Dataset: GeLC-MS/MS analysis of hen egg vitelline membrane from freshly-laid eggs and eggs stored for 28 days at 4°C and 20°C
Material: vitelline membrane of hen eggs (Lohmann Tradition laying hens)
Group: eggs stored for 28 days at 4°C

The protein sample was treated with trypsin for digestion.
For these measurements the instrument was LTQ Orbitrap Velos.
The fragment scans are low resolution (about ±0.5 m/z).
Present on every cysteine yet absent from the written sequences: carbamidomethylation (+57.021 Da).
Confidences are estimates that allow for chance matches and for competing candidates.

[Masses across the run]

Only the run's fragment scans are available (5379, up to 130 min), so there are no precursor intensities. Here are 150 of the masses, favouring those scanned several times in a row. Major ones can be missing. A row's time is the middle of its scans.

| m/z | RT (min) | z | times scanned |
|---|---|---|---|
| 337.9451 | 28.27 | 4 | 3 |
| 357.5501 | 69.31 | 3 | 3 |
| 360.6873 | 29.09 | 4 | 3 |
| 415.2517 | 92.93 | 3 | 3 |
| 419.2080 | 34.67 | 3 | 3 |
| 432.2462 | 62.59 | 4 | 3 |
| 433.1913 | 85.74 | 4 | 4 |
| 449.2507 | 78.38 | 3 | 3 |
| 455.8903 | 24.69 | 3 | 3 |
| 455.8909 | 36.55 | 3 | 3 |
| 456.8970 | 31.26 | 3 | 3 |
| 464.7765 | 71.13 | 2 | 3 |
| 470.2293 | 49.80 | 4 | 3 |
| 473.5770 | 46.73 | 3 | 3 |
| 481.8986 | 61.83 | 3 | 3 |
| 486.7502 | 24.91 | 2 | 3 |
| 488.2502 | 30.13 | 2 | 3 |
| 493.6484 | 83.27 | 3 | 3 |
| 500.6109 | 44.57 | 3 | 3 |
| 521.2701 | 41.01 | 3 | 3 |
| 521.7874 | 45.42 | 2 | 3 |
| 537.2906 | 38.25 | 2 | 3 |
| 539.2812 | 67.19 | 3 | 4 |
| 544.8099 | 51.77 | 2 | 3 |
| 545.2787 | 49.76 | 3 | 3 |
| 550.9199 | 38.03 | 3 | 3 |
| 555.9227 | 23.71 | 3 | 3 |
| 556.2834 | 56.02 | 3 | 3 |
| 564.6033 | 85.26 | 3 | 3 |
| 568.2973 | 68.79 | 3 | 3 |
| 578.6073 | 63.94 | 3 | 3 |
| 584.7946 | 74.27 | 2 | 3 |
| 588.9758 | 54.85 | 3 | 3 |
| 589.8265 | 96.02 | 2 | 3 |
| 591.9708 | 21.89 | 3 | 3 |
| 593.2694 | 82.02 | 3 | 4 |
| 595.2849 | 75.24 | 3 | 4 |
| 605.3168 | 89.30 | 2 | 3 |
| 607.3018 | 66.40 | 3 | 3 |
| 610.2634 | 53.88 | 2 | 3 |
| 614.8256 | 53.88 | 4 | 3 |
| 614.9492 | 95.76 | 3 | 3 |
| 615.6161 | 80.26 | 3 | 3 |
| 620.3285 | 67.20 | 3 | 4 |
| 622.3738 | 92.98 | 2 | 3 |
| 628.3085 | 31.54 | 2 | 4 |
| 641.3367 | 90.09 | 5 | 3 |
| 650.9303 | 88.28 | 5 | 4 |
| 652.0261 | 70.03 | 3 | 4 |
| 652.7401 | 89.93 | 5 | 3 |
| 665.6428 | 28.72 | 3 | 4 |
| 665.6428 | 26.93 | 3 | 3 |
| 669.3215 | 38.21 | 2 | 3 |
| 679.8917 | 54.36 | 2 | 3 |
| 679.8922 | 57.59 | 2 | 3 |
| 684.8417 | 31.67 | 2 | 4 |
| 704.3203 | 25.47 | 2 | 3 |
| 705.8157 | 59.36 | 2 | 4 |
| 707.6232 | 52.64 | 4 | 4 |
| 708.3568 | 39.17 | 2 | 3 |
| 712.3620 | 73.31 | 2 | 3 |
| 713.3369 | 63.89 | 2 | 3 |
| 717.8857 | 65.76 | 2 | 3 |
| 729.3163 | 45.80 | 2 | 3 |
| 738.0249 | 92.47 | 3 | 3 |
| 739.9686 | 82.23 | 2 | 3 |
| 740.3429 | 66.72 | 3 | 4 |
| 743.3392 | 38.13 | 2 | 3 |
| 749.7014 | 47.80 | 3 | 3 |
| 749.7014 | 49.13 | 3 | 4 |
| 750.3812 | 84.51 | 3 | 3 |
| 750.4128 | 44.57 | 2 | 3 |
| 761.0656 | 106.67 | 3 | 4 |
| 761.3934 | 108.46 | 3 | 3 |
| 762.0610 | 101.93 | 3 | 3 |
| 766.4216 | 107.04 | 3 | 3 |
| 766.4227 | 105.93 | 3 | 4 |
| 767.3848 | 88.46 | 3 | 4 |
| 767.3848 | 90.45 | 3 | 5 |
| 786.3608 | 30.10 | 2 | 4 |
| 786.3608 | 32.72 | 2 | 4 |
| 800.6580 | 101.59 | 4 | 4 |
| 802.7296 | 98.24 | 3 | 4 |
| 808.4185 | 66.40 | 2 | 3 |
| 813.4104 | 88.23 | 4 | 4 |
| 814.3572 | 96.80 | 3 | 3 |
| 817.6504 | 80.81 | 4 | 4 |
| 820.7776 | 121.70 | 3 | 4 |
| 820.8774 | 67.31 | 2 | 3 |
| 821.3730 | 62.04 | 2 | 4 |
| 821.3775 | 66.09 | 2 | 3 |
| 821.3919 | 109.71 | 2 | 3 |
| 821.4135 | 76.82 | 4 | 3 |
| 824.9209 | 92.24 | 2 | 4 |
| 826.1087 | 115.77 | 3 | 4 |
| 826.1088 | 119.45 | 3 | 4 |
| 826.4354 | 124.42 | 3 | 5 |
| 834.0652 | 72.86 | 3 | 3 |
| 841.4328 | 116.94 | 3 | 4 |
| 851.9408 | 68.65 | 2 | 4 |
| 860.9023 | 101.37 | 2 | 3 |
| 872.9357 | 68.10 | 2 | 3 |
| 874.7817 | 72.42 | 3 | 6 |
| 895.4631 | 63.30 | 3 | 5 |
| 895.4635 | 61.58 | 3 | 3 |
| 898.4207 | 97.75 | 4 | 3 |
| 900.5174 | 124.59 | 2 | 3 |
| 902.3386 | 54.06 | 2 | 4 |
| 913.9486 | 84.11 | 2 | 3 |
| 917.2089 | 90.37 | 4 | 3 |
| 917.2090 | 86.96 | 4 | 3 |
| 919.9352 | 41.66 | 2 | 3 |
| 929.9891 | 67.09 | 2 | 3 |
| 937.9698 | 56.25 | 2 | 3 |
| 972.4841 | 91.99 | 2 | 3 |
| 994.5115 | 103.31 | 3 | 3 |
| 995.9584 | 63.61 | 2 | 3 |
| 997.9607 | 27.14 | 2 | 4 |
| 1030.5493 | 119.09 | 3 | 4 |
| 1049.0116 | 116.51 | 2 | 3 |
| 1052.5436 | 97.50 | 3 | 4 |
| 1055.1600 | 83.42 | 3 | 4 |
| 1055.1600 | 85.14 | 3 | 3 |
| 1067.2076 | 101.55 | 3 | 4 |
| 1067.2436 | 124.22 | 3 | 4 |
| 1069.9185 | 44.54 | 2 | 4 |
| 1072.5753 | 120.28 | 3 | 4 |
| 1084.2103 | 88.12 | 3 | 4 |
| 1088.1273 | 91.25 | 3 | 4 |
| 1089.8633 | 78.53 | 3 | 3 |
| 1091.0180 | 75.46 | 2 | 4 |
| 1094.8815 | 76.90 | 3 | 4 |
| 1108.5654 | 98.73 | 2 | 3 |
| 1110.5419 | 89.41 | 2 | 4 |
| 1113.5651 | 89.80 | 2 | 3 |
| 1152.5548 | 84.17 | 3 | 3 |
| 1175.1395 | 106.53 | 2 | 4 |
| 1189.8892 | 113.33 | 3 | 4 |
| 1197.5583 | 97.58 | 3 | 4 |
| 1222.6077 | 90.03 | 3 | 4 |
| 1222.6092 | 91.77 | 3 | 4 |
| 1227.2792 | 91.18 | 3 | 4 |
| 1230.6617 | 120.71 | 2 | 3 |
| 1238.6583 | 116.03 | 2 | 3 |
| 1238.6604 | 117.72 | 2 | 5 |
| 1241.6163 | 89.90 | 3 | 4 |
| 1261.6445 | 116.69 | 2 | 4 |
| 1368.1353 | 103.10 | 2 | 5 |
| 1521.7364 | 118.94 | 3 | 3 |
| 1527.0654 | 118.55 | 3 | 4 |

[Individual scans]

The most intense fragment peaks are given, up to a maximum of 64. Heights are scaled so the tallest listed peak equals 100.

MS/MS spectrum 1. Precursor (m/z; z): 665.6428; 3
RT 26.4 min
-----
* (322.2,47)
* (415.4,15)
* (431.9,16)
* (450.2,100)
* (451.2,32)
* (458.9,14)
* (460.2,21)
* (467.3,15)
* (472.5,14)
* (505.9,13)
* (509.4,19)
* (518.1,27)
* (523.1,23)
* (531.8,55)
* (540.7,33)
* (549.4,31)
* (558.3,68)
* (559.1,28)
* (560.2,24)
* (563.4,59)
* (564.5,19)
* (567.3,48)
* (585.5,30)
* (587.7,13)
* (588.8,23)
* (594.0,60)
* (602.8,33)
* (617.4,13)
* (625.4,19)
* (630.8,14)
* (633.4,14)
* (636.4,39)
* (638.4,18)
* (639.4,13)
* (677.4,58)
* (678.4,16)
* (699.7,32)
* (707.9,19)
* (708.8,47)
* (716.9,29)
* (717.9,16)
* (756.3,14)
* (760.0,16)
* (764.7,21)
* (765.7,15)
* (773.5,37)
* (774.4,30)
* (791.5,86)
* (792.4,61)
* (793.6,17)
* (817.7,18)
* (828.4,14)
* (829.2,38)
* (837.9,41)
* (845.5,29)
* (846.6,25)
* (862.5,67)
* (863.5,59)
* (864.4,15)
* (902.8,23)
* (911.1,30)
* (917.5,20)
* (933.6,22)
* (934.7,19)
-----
Peak labels: 322.2 y2 | 450.2 y3 | 563.4 y4 | 677.4 y5 | 791.5 y6 | 862.5 y7 | 431.9 y7++ | 933.6 y8 | 467.3 y8++ | 518.1 y9++ | 531.8 b11++ | 567.3 b12++ | 602.8 b13++ | 716.9 b15++ | 773.5 b16++ | 911.1 b18++ | 845.5 y7-NH3 | 594.0 y17+++ or b13-H2O++ | 828.4 b17-H2O++ or b9-H2O | 451.2 y3 13C | 564.5 y4 13C | 678.4 y5 13C
Suggested sequence: SEKSQGGGDDTAANNIQFR
Posterior probability: 0.99
Protein: Vitelline membrane outer layer protein 1 (VMO1, P41366)

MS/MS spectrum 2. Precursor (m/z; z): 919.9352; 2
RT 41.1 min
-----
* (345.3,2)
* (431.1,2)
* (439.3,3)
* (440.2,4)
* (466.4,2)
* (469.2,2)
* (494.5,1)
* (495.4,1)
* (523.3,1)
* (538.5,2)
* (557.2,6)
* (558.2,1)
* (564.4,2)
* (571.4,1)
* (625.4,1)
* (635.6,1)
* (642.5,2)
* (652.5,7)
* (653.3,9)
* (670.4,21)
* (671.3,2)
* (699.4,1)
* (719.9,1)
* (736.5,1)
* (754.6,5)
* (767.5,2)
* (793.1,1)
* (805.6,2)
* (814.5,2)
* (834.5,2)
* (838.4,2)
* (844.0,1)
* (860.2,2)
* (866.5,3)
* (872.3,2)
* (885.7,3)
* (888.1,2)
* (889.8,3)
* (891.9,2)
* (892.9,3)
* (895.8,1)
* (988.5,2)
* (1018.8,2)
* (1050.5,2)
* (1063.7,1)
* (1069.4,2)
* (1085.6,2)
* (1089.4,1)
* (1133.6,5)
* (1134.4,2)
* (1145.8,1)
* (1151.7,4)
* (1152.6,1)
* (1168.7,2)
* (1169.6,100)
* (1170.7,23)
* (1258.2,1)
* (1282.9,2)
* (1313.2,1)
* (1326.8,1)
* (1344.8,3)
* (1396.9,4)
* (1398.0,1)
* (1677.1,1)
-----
Peak labels: 653.3 y6 | 1169.6 y11 | 1282.9 y12 | 1396.9 y13 | 670.4 b6 | 1344.8 b13 | 1151.7 y11-H2O | 652.5 b6-H2O | 1168.7 b11-H2O | 671.3 b6 13C | 1170.7 y11 13C | 1398.0 y13 13C
Suggested sequence: VITENIPCGTTGTTCSK
Posterior probability: 0.90
Protein: VWFD domain-containing protein (MUC5ACL, A0A8V0ZNE4)

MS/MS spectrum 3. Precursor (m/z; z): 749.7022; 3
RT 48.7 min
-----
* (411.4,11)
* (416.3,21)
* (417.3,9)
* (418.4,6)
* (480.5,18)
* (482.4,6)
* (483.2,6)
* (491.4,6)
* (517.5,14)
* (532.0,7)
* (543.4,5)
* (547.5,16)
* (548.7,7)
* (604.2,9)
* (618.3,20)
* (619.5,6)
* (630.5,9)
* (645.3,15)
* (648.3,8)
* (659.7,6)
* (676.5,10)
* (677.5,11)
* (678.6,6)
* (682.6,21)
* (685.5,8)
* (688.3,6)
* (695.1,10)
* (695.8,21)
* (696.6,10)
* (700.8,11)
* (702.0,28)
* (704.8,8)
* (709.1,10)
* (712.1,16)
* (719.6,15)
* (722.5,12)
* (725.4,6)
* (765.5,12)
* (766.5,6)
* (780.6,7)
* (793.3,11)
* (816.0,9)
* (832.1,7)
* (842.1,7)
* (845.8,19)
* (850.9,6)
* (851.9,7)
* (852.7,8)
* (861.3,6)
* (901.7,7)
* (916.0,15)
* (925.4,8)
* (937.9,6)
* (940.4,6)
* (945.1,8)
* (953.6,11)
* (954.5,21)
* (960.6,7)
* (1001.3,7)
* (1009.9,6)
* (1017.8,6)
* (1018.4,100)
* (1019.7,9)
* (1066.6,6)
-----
Peak labels: 547.5 y5 | 618.3 y6 | 845.8 y8 | 645.3 y12++ | 695.8 y13++ | 780.6 y15++ | 953.6 y18++ | 1018.4 y19++ | 702.0 b13++ | 619.5 y6 13C
Suggested sequence: IVEGECGLTGKEEVQAEVGSR
Posterior probability: 0.99
Protein: Polymeric immunoglobulin receptor (PIGR, A0A8V1ACV0)

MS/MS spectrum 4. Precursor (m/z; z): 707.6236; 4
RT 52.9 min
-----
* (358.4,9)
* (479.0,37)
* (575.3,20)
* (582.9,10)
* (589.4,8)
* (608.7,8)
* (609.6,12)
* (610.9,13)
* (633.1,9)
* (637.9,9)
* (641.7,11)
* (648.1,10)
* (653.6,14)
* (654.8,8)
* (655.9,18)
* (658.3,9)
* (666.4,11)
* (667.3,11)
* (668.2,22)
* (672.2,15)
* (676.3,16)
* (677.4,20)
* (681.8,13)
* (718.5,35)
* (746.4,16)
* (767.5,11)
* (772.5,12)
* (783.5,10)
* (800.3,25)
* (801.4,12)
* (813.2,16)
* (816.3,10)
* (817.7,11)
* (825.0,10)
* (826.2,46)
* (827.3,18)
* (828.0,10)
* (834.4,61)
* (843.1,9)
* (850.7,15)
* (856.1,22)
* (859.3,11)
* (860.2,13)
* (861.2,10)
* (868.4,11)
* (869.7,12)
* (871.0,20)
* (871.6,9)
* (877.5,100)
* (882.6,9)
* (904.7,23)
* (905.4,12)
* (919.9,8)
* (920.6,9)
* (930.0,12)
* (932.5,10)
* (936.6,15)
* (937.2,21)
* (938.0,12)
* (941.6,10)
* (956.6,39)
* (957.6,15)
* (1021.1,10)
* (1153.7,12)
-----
Peak labels: 772.5 y8 | 956.6 y10 | 479.0 y10++ | 718.5 y15++ | 826.2 y17++ | 882.6 y18++ | 676.3 b6 | 589.4 b11++ | 633.1 b12++ | 936.6 b18++ | 658.3 b6-H2O | 957.6 y10 13C
Suggested sequence: AKETVM(+15.99)LGAFISKPSASHPSGSGTVVPR
Posterior probability: 0.99
Protein: Long intergenic non-protein coding RNA 954 (LINC00954, A0A8V0XAA5)

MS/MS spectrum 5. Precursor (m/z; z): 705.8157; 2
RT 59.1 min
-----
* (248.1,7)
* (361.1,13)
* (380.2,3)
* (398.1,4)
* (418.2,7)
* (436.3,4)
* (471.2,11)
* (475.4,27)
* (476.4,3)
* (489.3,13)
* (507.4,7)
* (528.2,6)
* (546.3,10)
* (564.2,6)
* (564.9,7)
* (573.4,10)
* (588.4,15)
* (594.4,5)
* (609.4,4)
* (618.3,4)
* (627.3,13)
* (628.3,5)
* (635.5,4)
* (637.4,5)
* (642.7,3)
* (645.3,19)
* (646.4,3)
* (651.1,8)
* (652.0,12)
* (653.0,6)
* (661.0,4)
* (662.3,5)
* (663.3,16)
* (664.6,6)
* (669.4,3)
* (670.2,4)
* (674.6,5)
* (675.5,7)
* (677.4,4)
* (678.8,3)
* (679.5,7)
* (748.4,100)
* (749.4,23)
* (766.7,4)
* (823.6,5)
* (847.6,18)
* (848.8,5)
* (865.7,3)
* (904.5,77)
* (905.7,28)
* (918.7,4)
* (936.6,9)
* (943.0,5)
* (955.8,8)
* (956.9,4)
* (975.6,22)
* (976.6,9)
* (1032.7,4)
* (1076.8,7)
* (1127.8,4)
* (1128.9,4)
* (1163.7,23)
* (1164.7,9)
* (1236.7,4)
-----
Peak labels: 361.1 y2 | 475.4 y3 | 588.4 y4 | 748.4 y5 | 847.6 y6 | 904.5 y7 | 975.6 y8 | 1076.8 y9 | 1163.7 y10 | 248.1 b2 | 436.3 b4 | 507.4 b5 | 564.2 b6 | 663.3 b7 | 823.6 b8 | 936.6 b9 | 1236.7 b11 | 573.4 y10-H2O++ | 418.2 b4-H2O | 489.3 b5-H2O | 546.3 b6-H2O | 645.3 b7-H2O | 1032.7 b10-H2O | 476.4 y3 13C | 646.4 b7-H2O 13C | 749.4 y5 13C | 848.8 y6 13C | 976.6 y8 13C | 1164.7 y10 13C
Suggested sequence: SCSTAGVCINWR
Posterior probability: 0.99
Protein: Mucin-5B (MUC5B, Q98UI9)

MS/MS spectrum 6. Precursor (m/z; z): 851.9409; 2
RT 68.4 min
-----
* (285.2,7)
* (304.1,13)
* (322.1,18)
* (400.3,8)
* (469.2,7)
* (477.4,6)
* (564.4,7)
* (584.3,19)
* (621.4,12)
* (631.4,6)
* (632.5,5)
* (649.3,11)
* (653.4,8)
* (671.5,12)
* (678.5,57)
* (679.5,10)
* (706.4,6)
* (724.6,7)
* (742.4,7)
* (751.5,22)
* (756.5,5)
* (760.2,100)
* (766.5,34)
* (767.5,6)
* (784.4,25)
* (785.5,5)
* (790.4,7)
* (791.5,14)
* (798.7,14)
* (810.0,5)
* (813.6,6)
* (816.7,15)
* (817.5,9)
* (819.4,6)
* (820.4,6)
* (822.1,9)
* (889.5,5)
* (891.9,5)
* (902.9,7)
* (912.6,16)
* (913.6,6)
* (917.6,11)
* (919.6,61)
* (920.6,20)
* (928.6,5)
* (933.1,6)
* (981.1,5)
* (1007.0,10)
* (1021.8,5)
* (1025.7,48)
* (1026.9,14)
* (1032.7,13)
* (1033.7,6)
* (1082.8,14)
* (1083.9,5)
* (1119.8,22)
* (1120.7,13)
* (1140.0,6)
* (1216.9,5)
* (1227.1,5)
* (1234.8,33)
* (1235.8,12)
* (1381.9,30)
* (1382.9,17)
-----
Peak labels: 477.4 y4 | 564.4 y5 | 621.4 y6 | 678.5 y7 | 791.5 y8 | 919.6 y10 | 1032.7 y11 | 1119.8 y12 | 1234.8 y13 | 1381.9 y14 | 760.2 y15++ | 816.7 y16++ | 469.2 b4 | 584.3 b5 | 671.5 b6 | 784.4 b7 | 912.6 b9 | 1025.7 b10 | 1082.8 b11 | 653.4 b6-H2O | 766.5 b7-H2O | 756.5 a7 | 679.5 y7 13C | 785.5 b7 13C | 913.6 b9 13C | 920.6 y10 13C | 1026.9 b10 13C | 1033.7 y11 13C | 1083.9 b11 13C | 1120.7 y12 13C | 1235.8 y13 13C | 1382.9 y14 13C
Suggested sequence: ALHFDSIAGLGGSTQTK
Posterior probability: 0.99
Protein: Ovalbumin-related protein X (SERPINB14C) (OVALX, A0A8V0YAS0)

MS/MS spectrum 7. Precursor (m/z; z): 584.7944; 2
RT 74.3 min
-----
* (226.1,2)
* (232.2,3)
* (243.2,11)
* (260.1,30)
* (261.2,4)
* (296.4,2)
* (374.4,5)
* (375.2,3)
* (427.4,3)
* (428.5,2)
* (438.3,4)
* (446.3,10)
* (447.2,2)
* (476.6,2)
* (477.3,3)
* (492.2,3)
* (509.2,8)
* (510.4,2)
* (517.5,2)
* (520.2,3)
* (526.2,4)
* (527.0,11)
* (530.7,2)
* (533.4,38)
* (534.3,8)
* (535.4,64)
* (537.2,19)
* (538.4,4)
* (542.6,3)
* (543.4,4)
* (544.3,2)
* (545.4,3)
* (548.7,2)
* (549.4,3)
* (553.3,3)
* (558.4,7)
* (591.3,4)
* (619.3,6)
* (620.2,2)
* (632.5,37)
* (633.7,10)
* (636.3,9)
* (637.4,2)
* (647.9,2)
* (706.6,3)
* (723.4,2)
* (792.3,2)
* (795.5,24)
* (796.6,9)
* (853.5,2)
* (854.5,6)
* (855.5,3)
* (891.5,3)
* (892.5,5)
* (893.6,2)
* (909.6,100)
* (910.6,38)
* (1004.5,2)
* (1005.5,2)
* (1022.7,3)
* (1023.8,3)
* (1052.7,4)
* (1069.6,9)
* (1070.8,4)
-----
Peak labels: 446.3 y3 | 533.4 y4 | 632.5 y5 | 795.5 y6 | 909.6 y7 | 1069.6 y8 | 535.4 y8++ | 260.1 b2 | 374.4 b3 | 537.2 b4 | 636.3 b5 | 723.4 b6 | 1022.7 b8 | 243.2 y2-NH3 | 520.2 b4-NH3 | 619.3 b5-NH3 | 1004.5 b8-H2O | 1005.5 b8-NH3 | 232.2 a2 | 447.2 y3 13C | 534.3 y4 13C | 538.4 b4 13C | 620.2 b5-NH3 13C | 633.7 y5 13C | 637.4 b5 13C | 796.6 y6 13C | 910.6 y7 13C | 1070.8 y8 13C
Suggested sequence: VCNYVSWIK
Posterior probability: 0.99
Protein: Serine protease 1 (PRSS1, P00760, Bos taurus), a common contaminant

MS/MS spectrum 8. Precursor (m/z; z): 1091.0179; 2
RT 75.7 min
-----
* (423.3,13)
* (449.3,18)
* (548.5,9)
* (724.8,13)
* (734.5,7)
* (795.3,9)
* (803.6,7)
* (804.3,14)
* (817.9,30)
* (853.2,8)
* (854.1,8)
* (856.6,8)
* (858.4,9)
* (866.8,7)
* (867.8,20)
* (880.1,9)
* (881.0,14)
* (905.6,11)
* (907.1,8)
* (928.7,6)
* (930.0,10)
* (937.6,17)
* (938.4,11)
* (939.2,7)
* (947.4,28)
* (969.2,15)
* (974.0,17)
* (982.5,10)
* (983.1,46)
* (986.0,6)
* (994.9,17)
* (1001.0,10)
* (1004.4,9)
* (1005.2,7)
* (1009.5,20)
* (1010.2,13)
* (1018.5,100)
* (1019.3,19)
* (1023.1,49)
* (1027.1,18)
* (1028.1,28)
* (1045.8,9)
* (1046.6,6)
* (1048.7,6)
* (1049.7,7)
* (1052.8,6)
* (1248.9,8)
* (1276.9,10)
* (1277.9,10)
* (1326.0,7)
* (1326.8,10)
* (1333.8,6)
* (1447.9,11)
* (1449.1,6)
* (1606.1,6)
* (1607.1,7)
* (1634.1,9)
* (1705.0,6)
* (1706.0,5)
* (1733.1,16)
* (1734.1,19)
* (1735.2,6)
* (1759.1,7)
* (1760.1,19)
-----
Peak labels: 449.3 y4 | 548.5 y5 | 734.5 y6 | 905.6 y8 | 1018.5 y9 | 1326.0 y12 | 1759.1 y15 | 880.1 y15++ | 937.6 y16++ | 423.3 b4 | 856.6 b7 | 1276.9 b11 | 1333.8 b12 | 1447.9 b13 | 1634.1 b14 | 817.9 b14++ | 1733.1 b15 | 928.7 y16-H2O++ | 1048.7 a9 | 1248.9 a11 | 1705.0 a15 | 1019.3 y9 13C | 1277.9 b11 13C | 1449.1 b13 13C | 1734.1 b15 13C
Suggested sequence: HGLDNYRGYSLGNWVCAAK
Posterior probability: 0.99
Protein: Lysozyme C (LYZ, P00698)

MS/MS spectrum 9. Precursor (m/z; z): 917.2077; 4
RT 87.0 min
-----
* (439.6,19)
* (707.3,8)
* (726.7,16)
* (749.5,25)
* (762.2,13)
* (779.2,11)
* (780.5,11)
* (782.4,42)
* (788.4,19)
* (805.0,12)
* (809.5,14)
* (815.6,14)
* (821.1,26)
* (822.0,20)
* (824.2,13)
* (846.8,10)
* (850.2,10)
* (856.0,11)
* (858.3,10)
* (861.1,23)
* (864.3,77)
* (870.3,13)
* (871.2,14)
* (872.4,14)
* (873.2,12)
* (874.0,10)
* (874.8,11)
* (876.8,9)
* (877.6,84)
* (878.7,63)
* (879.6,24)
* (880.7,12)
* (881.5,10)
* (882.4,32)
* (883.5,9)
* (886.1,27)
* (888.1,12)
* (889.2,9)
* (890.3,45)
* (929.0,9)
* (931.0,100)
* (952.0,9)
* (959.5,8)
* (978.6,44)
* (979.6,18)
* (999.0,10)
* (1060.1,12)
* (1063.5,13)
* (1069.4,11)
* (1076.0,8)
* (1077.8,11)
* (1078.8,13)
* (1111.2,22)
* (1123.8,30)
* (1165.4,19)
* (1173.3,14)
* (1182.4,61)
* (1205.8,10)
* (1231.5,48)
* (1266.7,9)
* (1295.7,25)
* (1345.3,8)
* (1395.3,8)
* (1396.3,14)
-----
Peak labels: 780.5 y6 | 877.6 y7 | 978.6 y8 | 1205.8 y10 | 726.7 b14++ | 846.8 b17++ | 1060.1 b20++ | 707.3 b20+++ | 1231.5 b24++ | 1395.3 b27++ | 979.6 y8 13C
Suggested sequence: HSSLNAAHNTVTFAAGLHECGSVVQVTPDTLIYR
Posterior probability: 0.90
Protein: Zona pellucida sperm-binding protein 3 (ZP3, P79762)

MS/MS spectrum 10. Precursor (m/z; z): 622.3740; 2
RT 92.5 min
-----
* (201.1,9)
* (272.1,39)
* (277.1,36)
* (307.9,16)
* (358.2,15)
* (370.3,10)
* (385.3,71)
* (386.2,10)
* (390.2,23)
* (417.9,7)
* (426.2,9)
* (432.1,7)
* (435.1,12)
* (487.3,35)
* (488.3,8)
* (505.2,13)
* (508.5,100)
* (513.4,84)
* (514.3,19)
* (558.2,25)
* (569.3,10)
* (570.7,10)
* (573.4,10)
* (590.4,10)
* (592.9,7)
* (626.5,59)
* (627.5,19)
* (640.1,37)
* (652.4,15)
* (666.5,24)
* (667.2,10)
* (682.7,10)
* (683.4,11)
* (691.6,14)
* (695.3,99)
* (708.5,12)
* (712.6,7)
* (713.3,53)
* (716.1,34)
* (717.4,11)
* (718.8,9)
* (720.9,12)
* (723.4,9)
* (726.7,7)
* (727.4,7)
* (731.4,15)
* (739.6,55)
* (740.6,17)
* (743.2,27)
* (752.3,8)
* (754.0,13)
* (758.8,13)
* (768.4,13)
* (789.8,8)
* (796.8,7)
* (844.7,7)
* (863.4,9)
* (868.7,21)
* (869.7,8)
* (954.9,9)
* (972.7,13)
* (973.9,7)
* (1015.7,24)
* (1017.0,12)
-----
Peak labels: 272.1 y2 | 385.3 y3 | 513.4 y4 | 626.5 y5 | 739.6 y6 | 370.3 y6++ | 868.7 y7 | 435.1 y7++ | 1015.7 y8 | 508.5 y8++ | 558.2 y9++ | 505.2 b4 | 731.4 b6 | 972.7 b8 | 358.2 b3-H2O | 487.3 b4-H2O | 590.4 a5 | 386.2 y3 13C | 488.3 b4-H2O 13C | 514.3 y4 13C | 627.5 y5 13C | 740.6 y6 13C | 869.7 y7 13C | 973.9 b8 13C
Suggested sequence: EVFELLKIPR
Posterior probability: 0.99
Protein: Uromodulin (UMOD, A0A8V0ZX78)

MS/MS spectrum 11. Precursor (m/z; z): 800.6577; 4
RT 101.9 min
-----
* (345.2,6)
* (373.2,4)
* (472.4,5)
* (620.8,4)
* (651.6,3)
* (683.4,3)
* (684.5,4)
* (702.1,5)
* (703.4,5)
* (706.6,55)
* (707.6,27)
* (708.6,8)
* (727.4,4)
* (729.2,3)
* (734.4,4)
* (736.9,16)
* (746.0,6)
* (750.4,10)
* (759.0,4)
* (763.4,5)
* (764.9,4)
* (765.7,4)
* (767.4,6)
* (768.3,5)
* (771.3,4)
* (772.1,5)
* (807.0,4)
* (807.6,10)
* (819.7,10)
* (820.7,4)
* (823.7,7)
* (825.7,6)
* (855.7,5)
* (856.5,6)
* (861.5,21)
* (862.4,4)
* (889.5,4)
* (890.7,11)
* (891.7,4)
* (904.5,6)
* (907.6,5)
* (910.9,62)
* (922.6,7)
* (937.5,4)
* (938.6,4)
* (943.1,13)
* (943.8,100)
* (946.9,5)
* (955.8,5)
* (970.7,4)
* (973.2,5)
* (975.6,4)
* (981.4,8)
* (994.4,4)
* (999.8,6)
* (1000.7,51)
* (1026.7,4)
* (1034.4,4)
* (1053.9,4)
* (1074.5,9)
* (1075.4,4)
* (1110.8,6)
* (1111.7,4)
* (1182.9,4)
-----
Peak labels: 706.6 y6 | 819.7 y7 | 890.7 y8 | 1053.9 y9 | 1110.8 y10 | 736.9 y20+++ | 373.2 b4 | 734.4 b7 | 861.5 y24+++ or b9-NH3 | 707.6 y6 13C | 820.7 y7 13C | 891.7 y8 13C | 1111.7 y10 13C
Suggested sequence: TTGIVM(+15.99)DSGDGVTHTVPIYEGYALPHAILR
Posterior probability: 0.98
Protein: Actin, cytoplasmic 2 (ACTG1, Q5ZMQ2) (or a close relative)

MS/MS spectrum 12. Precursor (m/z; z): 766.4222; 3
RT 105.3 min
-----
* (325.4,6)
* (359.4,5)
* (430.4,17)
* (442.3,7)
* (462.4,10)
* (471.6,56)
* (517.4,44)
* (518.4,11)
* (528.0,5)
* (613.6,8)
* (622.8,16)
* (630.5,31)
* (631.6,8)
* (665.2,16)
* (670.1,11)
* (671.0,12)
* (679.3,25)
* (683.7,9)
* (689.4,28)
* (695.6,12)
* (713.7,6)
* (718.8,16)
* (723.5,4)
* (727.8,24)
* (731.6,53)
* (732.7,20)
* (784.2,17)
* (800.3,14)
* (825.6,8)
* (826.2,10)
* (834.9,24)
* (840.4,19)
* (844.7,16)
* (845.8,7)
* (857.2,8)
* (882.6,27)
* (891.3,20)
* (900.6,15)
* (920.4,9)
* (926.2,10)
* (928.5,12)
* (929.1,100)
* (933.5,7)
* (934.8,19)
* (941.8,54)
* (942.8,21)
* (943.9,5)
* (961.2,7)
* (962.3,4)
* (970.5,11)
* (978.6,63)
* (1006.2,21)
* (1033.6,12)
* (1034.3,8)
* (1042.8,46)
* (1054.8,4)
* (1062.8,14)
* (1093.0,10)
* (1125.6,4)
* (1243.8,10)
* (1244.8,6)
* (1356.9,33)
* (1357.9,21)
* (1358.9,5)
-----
Peak labels: 359.4 y3 | 430.4 y4 | 517.4 y5 | 630.5 y6 | 731.6 y7 | 844.7 y8 | 941.8 y9 | 471.6 y9++ | 1054.8 y10 | 800.3 y14++ | 928.5 y17++ | 1093.0 y20++ | 442.3 b4 | 1243.8 b11 | 622.8 b11++ | 1356.9 b12 | 679.3 b12++ | 727.8 b13++ | 784.2 b14++ | 834.9 b15++ | 934.8 b17++ | 970.5 b18++ | 713.7 y7-H2O | 325.4 b3-H2O | 670.1 b12-H2O++ | 825.6 b15-H2O++ | 961.2 b18-H2O++ | 718.8 y13++ or b13-H2O++ | 891.3 b16++ or y16-H2O++ | 518.4 y5 13C | 631.6 y6 13C | 732.7 y7 13C | 845.8 y8 13C | 942.8 y9 13C | 1244.8 b11 13C | 1357.9 b12 13C
Suggested sequence: ITQVGSLYHEDLPITLSAALR
Posterior probability: 0.99
Protein: OvoglobulinG2 type AA (G2, I0J172)

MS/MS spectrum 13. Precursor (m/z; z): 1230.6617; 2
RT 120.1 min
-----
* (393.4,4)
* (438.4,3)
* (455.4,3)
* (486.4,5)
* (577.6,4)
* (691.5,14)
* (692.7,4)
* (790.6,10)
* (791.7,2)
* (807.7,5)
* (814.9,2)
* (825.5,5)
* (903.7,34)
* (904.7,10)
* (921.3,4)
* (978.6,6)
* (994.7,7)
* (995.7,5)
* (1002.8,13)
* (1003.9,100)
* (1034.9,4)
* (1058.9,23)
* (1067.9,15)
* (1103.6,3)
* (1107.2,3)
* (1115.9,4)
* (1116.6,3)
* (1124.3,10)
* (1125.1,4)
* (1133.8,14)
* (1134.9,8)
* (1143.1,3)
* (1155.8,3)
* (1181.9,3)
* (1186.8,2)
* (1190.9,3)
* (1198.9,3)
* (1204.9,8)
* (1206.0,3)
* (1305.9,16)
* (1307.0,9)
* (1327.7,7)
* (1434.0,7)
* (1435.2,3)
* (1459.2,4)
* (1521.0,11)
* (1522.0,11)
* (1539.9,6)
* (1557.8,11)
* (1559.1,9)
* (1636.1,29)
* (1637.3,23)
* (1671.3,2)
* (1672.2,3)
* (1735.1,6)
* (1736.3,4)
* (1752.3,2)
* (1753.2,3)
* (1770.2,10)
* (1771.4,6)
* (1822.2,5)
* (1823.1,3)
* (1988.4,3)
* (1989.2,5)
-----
Peak labels: 393.4 y3 | 577.6 y5 | 691.5 y6 | 790.6 y7 | 903.7 y8 | 1002.8 y9 | 1133.8 y10 | 1204.9 y11 | 1305.9 y12 | 1434.0 y13 | 1521.0 y14 | 1636.1 y15 | 1735.1 y16 | 1822.2 y17 | 1003.9 y19++ | 1067.9 y20++ | 1124.3 y21++ | 455.4 b4 | 825.5 b8 | 1155.8 b11 | 1327.7 b13 | 1557.8 b15 | 1770.2 b17 | 1186.8 y11-H2O | 1989.2 y19-NH3 | 994.7 y19-H2O++ | 1058.9 y20-H2O++ | 438.4 b4-NH3 | 807.7 b8-H2O | 1539.9 b15-H2O | 692.7 y6 13C | 791.7 y7 13C | 904.7 y8 13C | 1134.9 y10 13C | 1206.0 y11 13C | 1307.0 y12 13C | 1522.0 y14 13C | 1637.3 y15 13C | 1736.3 y16 13C | 1771.4 b17 13C | 1823.1 y17 13C
Suggested sequence: NVLQPSSVDSQTAMVLVNAIVFK
Posterior probability: 0.99
Protein: Ovalbumin (SERPINB14, P01012)

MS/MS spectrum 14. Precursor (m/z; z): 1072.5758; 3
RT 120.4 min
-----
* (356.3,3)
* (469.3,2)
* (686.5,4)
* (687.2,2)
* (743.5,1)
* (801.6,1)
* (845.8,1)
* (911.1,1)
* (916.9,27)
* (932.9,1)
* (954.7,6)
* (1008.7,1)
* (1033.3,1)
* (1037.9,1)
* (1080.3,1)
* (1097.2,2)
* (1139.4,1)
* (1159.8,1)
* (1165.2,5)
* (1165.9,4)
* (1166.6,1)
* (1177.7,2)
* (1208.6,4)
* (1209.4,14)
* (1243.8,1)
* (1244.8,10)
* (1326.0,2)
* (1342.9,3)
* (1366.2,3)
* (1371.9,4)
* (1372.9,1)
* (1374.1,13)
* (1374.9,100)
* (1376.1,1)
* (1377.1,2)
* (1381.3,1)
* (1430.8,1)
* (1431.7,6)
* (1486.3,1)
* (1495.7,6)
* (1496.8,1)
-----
Peak labels: 1371.9 y12 | 686.5 y12++ | 1165.2 y21++ | 1208.6 y22++ | 1326.0 y24++ | 1374.1 y25++ | 916.9 y25+++ | 1495.7 y27++ | 356.3 b3 | 469.3 b4 | 1372.9 y12 13C
Suggested sequence: ILELPYASGDLSM(+15.99)LVLLPDEVSGLERIEK
Posterior probability: 0.90
Protein: Ovalbumin-related protein Y (SERPINB14B, P01014)

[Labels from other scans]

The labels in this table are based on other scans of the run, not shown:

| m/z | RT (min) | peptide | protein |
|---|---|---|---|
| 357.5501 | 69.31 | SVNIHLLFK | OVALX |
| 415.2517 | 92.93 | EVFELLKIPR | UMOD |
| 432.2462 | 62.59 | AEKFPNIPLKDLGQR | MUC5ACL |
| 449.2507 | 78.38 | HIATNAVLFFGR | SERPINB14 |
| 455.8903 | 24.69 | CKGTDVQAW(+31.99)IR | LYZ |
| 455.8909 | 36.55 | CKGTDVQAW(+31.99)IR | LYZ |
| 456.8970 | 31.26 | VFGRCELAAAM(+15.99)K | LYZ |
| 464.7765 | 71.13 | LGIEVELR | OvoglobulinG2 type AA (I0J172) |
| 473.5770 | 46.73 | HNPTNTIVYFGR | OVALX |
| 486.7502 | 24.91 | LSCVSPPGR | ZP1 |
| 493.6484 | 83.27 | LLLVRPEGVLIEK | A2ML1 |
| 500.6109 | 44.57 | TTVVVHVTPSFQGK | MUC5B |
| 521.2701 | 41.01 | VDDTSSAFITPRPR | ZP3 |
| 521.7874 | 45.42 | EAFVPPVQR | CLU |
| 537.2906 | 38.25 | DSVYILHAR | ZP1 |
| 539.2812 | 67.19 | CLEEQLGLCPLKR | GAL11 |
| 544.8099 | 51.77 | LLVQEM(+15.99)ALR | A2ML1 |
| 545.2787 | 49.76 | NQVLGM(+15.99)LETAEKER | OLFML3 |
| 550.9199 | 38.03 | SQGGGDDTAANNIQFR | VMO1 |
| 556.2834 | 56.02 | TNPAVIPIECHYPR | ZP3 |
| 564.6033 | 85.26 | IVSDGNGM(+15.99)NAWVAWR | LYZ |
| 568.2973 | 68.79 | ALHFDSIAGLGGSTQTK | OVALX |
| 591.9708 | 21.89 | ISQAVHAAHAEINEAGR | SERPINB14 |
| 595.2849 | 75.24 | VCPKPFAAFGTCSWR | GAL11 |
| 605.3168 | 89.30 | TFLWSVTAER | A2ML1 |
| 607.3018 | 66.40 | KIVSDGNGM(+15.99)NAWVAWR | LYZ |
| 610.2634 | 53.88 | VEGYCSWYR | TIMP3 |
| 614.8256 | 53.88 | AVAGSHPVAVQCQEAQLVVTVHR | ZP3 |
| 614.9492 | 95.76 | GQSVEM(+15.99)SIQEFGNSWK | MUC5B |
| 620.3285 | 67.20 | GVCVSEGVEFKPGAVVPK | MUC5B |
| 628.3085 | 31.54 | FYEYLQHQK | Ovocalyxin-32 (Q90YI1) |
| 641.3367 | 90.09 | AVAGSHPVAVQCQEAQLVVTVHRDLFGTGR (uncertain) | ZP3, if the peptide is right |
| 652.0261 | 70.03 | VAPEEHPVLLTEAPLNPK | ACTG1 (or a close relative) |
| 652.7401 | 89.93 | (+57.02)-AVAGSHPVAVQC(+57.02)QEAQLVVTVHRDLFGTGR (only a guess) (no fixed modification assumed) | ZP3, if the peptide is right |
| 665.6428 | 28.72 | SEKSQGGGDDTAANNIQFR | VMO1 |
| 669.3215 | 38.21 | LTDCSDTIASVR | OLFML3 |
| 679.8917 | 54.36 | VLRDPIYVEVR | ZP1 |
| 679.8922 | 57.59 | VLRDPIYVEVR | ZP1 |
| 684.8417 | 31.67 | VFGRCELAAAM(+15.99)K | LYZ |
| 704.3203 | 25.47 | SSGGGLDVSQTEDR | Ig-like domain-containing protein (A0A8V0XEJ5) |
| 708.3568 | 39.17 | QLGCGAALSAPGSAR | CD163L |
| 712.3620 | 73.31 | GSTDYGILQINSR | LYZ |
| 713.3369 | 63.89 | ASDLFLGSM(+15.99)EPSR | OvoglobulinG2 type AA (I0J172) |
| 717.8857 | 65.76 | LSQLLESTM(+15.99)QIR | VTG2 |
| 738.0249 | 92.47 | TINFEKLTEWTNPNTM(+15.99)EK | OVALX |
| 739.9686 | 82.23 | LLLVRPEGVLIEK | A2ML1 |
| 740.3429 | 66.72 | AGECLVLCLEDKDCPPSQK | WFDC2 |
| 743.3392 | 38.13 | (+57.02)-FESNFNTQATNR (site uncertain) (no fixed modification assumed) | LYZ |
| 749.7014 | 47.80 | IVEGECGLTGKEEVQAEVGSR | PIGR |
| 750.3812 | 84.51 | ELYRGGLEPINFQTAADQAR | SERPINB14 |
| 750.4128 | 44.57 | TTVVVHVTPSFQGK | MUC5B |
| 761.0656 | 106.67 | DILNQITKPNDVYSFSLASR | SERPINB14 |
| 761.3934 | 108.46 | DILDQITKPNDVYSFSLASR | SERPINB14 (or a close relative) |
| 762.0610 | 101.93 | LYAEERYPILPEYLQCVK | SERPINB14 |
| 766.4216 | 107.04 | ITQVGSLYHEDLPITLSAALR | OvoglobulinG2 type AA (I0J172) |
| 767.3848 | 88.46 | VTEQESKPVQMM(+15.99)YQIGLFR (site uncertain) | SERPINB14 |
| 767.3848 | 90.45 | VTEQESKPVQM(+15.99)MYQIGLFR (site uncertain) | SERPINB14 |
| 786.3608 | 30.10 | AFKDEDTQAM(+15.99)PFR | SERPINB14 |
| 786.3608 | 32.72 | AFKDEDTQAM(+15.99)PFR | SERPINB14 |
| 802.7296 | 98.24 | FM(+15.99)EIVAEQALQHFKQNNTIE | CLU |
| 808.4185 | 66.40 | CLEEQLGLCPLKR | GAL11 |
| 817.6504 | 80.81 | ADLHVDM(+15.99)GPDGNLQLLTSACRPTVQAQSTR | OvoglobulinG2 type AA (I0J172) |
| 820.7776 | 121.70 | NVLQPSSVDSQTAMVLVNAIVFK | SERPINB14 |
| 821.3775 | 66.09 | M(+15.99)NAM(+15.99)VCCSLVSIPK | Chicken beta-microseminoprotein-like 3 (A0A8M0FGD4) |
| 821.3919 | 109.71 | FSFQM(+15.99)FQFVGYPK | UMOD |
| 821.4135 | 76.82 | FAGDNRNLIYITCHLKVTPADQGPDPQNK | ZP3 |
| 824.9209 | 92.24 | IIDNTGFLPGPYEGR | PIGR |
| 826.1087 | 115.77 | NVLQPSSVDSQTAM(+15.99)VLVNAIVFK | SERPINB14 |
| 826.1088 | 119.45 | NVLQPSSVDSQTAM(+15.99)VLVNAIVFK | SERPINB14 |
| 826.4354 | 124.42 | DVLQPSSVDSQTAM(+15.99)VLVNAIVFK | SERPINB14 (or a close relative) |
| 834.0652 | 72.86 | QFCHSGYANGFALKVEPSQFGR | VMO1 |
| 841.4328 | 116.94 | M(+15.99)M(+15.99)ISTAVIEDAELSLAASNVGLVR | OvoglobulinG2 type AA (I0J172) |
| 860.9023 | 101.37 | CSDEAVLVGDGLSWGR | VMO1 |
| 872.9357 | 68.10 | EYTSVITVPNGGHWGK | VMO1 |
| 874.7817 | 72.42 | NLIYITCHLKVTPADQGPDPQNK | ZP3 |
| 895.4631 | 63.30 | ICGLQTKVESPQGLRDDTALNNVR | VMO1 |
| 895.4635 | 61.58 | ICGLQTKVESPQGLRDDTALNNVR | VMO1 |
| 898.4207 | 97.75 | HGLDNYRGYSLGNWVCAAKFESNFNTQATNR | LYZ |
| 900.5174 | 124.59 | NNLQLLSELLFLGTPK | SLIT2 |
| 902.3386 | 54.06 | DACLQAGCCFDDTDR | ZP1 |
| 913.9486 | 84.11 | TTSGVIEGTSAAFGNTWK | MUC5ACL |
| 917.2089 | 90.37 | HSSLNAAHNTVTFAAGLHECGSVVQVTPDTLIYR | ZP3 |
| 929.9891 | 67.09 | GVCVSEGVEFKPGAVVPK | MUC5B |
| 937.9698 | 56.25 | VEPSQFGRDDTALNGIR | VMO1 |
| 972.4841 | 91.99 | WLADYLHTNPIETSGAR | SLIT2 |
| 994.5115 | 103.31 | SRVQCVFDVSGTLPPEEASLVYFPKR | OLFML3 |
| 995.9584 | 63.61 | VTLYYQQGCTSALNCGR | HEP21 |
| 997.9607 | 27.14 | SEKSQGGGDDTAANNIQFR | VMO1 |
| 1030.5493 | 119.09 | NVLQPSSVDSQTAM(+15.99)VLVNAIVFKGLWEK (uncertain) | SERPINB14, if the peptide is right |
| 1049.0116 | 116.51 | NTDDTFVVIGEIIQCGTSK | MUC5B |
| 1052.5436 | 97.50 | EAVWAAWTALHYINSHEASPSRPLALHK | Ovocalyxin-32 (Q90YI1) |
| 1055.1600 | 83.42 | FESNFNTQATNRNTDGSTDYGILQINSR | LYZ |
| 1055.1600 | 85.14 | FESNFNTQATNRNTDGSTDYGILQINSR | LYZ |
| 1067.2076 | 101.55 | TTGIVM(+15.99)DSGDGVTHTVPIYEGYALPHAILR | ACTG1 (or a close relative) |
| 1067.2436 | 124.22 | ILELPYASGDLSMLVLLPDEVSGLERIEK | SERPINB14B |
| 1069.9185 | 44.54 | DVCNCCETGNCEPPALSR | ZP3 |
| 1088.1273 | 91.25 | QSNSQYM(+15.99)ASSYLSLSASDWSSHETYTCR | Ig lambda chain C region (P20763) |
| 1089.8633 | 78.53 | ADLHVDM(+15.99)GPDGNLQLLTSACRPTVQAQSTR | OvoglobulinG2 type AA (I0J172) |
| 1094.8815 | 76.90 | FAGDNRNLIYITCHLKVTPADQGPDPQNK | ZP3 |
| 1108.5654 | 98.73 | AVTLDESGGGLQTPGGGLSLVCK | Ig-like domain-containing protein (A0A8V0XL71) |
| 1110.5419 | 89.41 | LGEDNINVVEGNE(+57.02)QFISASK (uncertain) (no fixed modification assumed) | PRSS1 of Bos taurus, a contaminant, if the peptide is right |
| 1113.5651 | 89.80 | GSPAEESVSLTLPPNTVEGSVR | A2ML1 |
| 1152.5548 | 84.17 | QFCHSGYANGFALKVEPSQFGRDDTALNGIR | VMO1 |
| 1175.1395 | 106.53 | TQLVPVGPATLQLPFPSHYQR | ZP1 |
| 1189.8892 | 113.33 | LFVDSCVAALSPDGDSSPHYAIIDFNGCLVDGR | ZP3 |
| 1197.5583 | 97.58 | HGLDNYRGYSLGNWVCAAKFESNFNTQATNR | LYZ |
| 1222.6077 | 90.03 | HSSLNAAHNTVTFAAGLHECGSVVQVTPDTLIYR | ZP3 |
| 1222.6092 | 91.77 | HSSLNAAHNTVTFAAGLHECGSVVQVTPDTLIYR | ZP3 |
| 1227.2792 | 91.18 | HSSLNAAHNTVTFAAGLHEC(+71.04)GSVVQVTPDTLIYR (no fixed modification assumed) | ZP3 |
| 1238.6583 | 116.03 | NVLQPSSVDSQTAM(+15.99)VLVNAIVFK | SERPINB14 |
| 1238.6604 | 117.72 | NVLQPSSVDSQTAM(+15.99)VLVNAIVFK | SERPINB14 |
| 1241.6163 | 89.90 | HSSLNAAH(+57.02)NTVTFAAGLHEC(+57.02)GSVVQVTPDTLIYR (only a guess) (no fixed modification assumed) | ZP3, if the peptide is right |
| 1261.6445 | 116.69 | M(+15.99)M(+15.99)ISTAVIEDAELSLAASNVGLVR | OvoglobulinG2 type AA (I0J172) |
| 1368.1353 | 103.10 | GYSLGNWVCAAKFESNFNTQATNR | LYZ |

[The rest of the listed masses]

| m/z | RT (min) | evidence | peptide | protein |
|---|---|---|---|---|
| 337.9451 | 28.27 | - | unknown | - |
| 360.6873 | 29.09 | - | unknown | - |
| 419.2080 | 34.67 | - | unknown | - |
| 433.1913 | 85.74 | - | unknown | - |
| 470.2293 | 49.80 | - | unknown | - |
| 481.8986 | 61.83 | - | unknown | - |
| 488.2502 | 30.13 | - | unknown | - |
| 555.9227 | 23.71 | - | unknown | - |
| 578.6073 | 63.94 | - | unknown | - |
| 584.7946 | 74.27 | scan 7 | VCNYVSWIK | PRSS1 of Bos taurus, a contaminant |
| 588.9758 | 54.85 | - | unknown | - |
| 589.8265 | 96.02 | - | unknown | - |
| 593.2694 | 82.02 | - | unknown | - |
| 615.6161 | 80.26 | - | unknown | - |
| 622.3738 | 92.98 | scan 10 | EVFELLKIPR | UMOD |
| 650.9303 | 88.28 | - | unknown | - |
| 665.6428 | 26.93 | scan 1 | SEKSQGGGDDTAANNIQFR | VMO1 |
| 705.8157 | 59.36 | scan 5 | SCSTAGVCINWR | MUC5B |
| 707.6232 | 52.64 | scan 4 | AKETVM(+15.99)LGAFISKPSASHPSGSGTVVPR | Long intergenic non-protein coding RNA 954 (A0A8V0XAA5) |
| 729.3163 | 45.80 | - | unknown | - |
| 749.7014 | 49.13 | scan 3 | IVEGECGLTGKEEVQAEVGSR | PIGR |
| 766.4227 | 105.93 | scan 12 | ITQVGSLYHEDLPITLSAALR | OvoglobulinG2 type AA (I0J172) |
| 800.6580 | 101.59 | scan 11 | TTGIVM(+15.99)DSGDGVTHTVPIYEGYALPHAILR | ACTG1 (or a close relative) |
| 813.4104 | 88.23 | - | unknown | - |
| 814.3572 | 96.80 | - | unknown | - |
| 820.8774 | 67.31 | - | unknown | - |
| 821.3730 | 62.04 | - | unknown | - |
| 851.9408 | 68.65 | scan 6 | ALHFDSIAGLGGSTQTK | OVALX |
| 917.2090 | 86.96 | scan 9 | HSSLNAAHNTVTFAAGLHECGSVVQVTPDTLIYR | ZP3 |
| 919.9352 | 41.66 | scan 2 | VITENIPCGTTGTTCSK | MUC5ACL |
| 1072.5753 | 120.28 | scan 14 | ILELPYASGDLSM(+15.99)LVLLPDEVSGLERIEK | SERPINB14B |
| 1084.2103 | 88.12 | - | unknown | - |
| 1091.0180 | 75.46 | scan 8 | HGLDNYRGYSLGNWVCAAK | LYZ |
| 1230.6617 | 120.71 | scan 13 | NVLQPSSVDSQTAMVLVNAIVFK | SERPINB14 |
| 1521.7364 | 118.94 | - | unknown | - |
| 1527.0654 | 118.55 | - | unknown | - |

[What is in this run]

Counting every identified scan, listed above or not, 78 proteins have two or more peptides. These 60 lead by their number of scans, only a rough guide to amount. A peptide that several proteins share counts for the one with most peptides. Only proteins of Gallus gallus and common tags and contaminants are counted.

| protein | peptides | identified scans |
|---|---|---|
| Lysozyme C (LYZ, P00698) | 36 | 537 |
| Zona pellucida sperm-binding protein 3 (ZP3, P79762) | 32 | 377 |
| Zona pellucida glycoprotein 1 (ZP1, A0A8V0Z7G6) | 18 | 211 |
| Ovalbumin (SERPINB14, P01012) | 30 | 194 |
| Vitelline membrane outer layer protein 1 (VMO1, P41366) | 22 | 152 |
| Mucin-5B (MUC5B, Q98UI9) | 51 | 111 |
| Alpha-2-macroglobulin like 1 (A2ML1, A0A8V0ZQ48) | 40 | 88 |
| VWFD domain-containing protein (MUC5ACL, A0A8V0ZNE4) | 41 | 86 |
| OvoglobulinG2 type AA (G2, I0J172) | 19 | 75 |
| Ovotransferrin (P02789) | 40 | 65 |
| Slit homolog 2 protein (SLIT2, A0A8V0YDQ7) | 33 | 58 |
| Ovalbumin-related protein X (SERPINB14C) (OVALX, A0A8V0YAS0) | 15 | 57 |
| Olfactomedin-like protein 3 (OLFML3, Q25C36) | 23 | 55 |
| Vitellogenin-2 (VTG2, P02845) | 37 | 52 |
| Uromodulin (UMOD, A0A8V0ZX78) | 10 | 48 |
| Actin, cytoplasmic 2 (ACTG1, Q5ZMQ2) | 15 | 39 |
| Clusterin (CLU, A0A8V0Y0J2) | 19 | 38 |
| Mucin-6 (MUC6, F1NBL0) | 23 | 33 |
| Polymeric immunoglobulin receptor (PIGR, A0A8V1ACV0) | 9 | 33 |
| Gallinacin-11 (GAL11, Q6IV20) | 10 | 29 |
| WAP four-disulfide core domain 2 (WFDC2, A0A8V0YTD7) | 14 | 28 |
| Ovocalyxin-32 (Q90YI1) | 8 | 25 |
| Ovalbumin-related protein Y (SERPINB14B, P01014) | 13 | 24 |
| Metalloproteinase inhibitor 3 (TIMP3, P26652) | 13 | 24 |
| Ovocleidin-17 (Q9PRS8) | 9 | 23 |
| Vitellogenin-1 (VTG1, P87498) | 19 | 22 |
| Long intergenic non-protein coding RNA 954 (LINC00954, A0A8V0XAA5) | 11 | 19 |
| Sodium/potassium-transporting ATPase subunit alpha (ATP1A1, A0A8V1A740) | 12 | 16 |
| Chicken beta-microseminoprotein-like 3 (A0A8M0FGD4) | 6 | 16 |
| Cochlin (COCH, O42163) | 11 | 14 |
| Serine protease 1 (PRSS1, P00760, Bos taurus), a common contaminant | 5 | 14 |
| HEP21 secreted LY6/PLAUR domain containing, MHCB region (HEP21, E6N1V2) | 4 | 14 |
| Ig lambda chain C region (P20763) | 2 | 14 |
| Ig-like domain-containing protein (A0A8V0XEJ5) | 6 | 12 |
| Apolipoprotein B (APOB, A0A8V0XV56) | 10 | 11 |
| Transforming growth factor-beta-induced protein ig-h3 (O42390) | 6 | 11 |
| Ig mu chain C region (P01875) | 5 | 11 |
| Tenascin (TNC, P10039) | 8 | 10 |
| Avidin (AVD, P02701) | 7 | 9 |
| Serpin family E member 2 (SERPINE2, A0A8V1ACC3) | 6 | 9 |
| Retinoic acid receptor responder protein 2 (A0A0K0PUH6) | 6 | 9 |
| Keratin, type II cytoskeletal 1 (KRT1, P04264, Homo sapiens), a common contaminant | 8 | 8 |
| Soluble scavenger receptor cysteine-rich domain-containing protein SSC5D (CD163L, A0A8V0XR98) | 4 | 8 |
| Ig-like domain-containing protein (A0A8V0XLK0) | 6 | 7 |
| Glutathione peroxidase (GPX3, A0A8V0YPR6) | 4 | 7 |
| Ovoinhibitor (SPINK5, P10184) | 5 | 6 |
| Mucin-5AC (A0A8V1A049) | 4 | 6 |
| Apovitellenin-1 (P02659) | 4 | 5 |
| Agrin (AGRN, P31696) | 4 | 5 |
| Ig-like domain-containing protein (A0A8V0XL71) | 3 | 5 |
| Angiotensin-converting enzyme (ACE, Q10751) | 4 | 4 |
| Moesin (MSN, A0A1D5NYK7) | 4 | 4 |
| Keratin, type I cytoskeletal 10 (KRT10, P13645, Homo sapiens), a common contaminant | 3 | 4 |
| Filamin B (FLNB, A0A1D5NYG3) | 3 | 4 |
| Guanine nucleotide-binding protein subunit alpha (GNAQ, Q5F3B5) | 3 | 4 |
| Ig-like domain-containing protein (A0A8V0ZVP0) | 2 | 4 |
| Ig-like domain-containing protein (A0A8V0ZZH6) | 3 | 3 |
| Procollagen-lysine,2-oxoglutarate 5-dioxygenase 1 (PLOD1, P24802) | 2 | 3 |
| Pleiotrophin (PTN, P32760) | 2 | 3 |
| UDP-glucuronic acid decarboxylase 1 (UXS1, E1BV28) | 2 | 3 |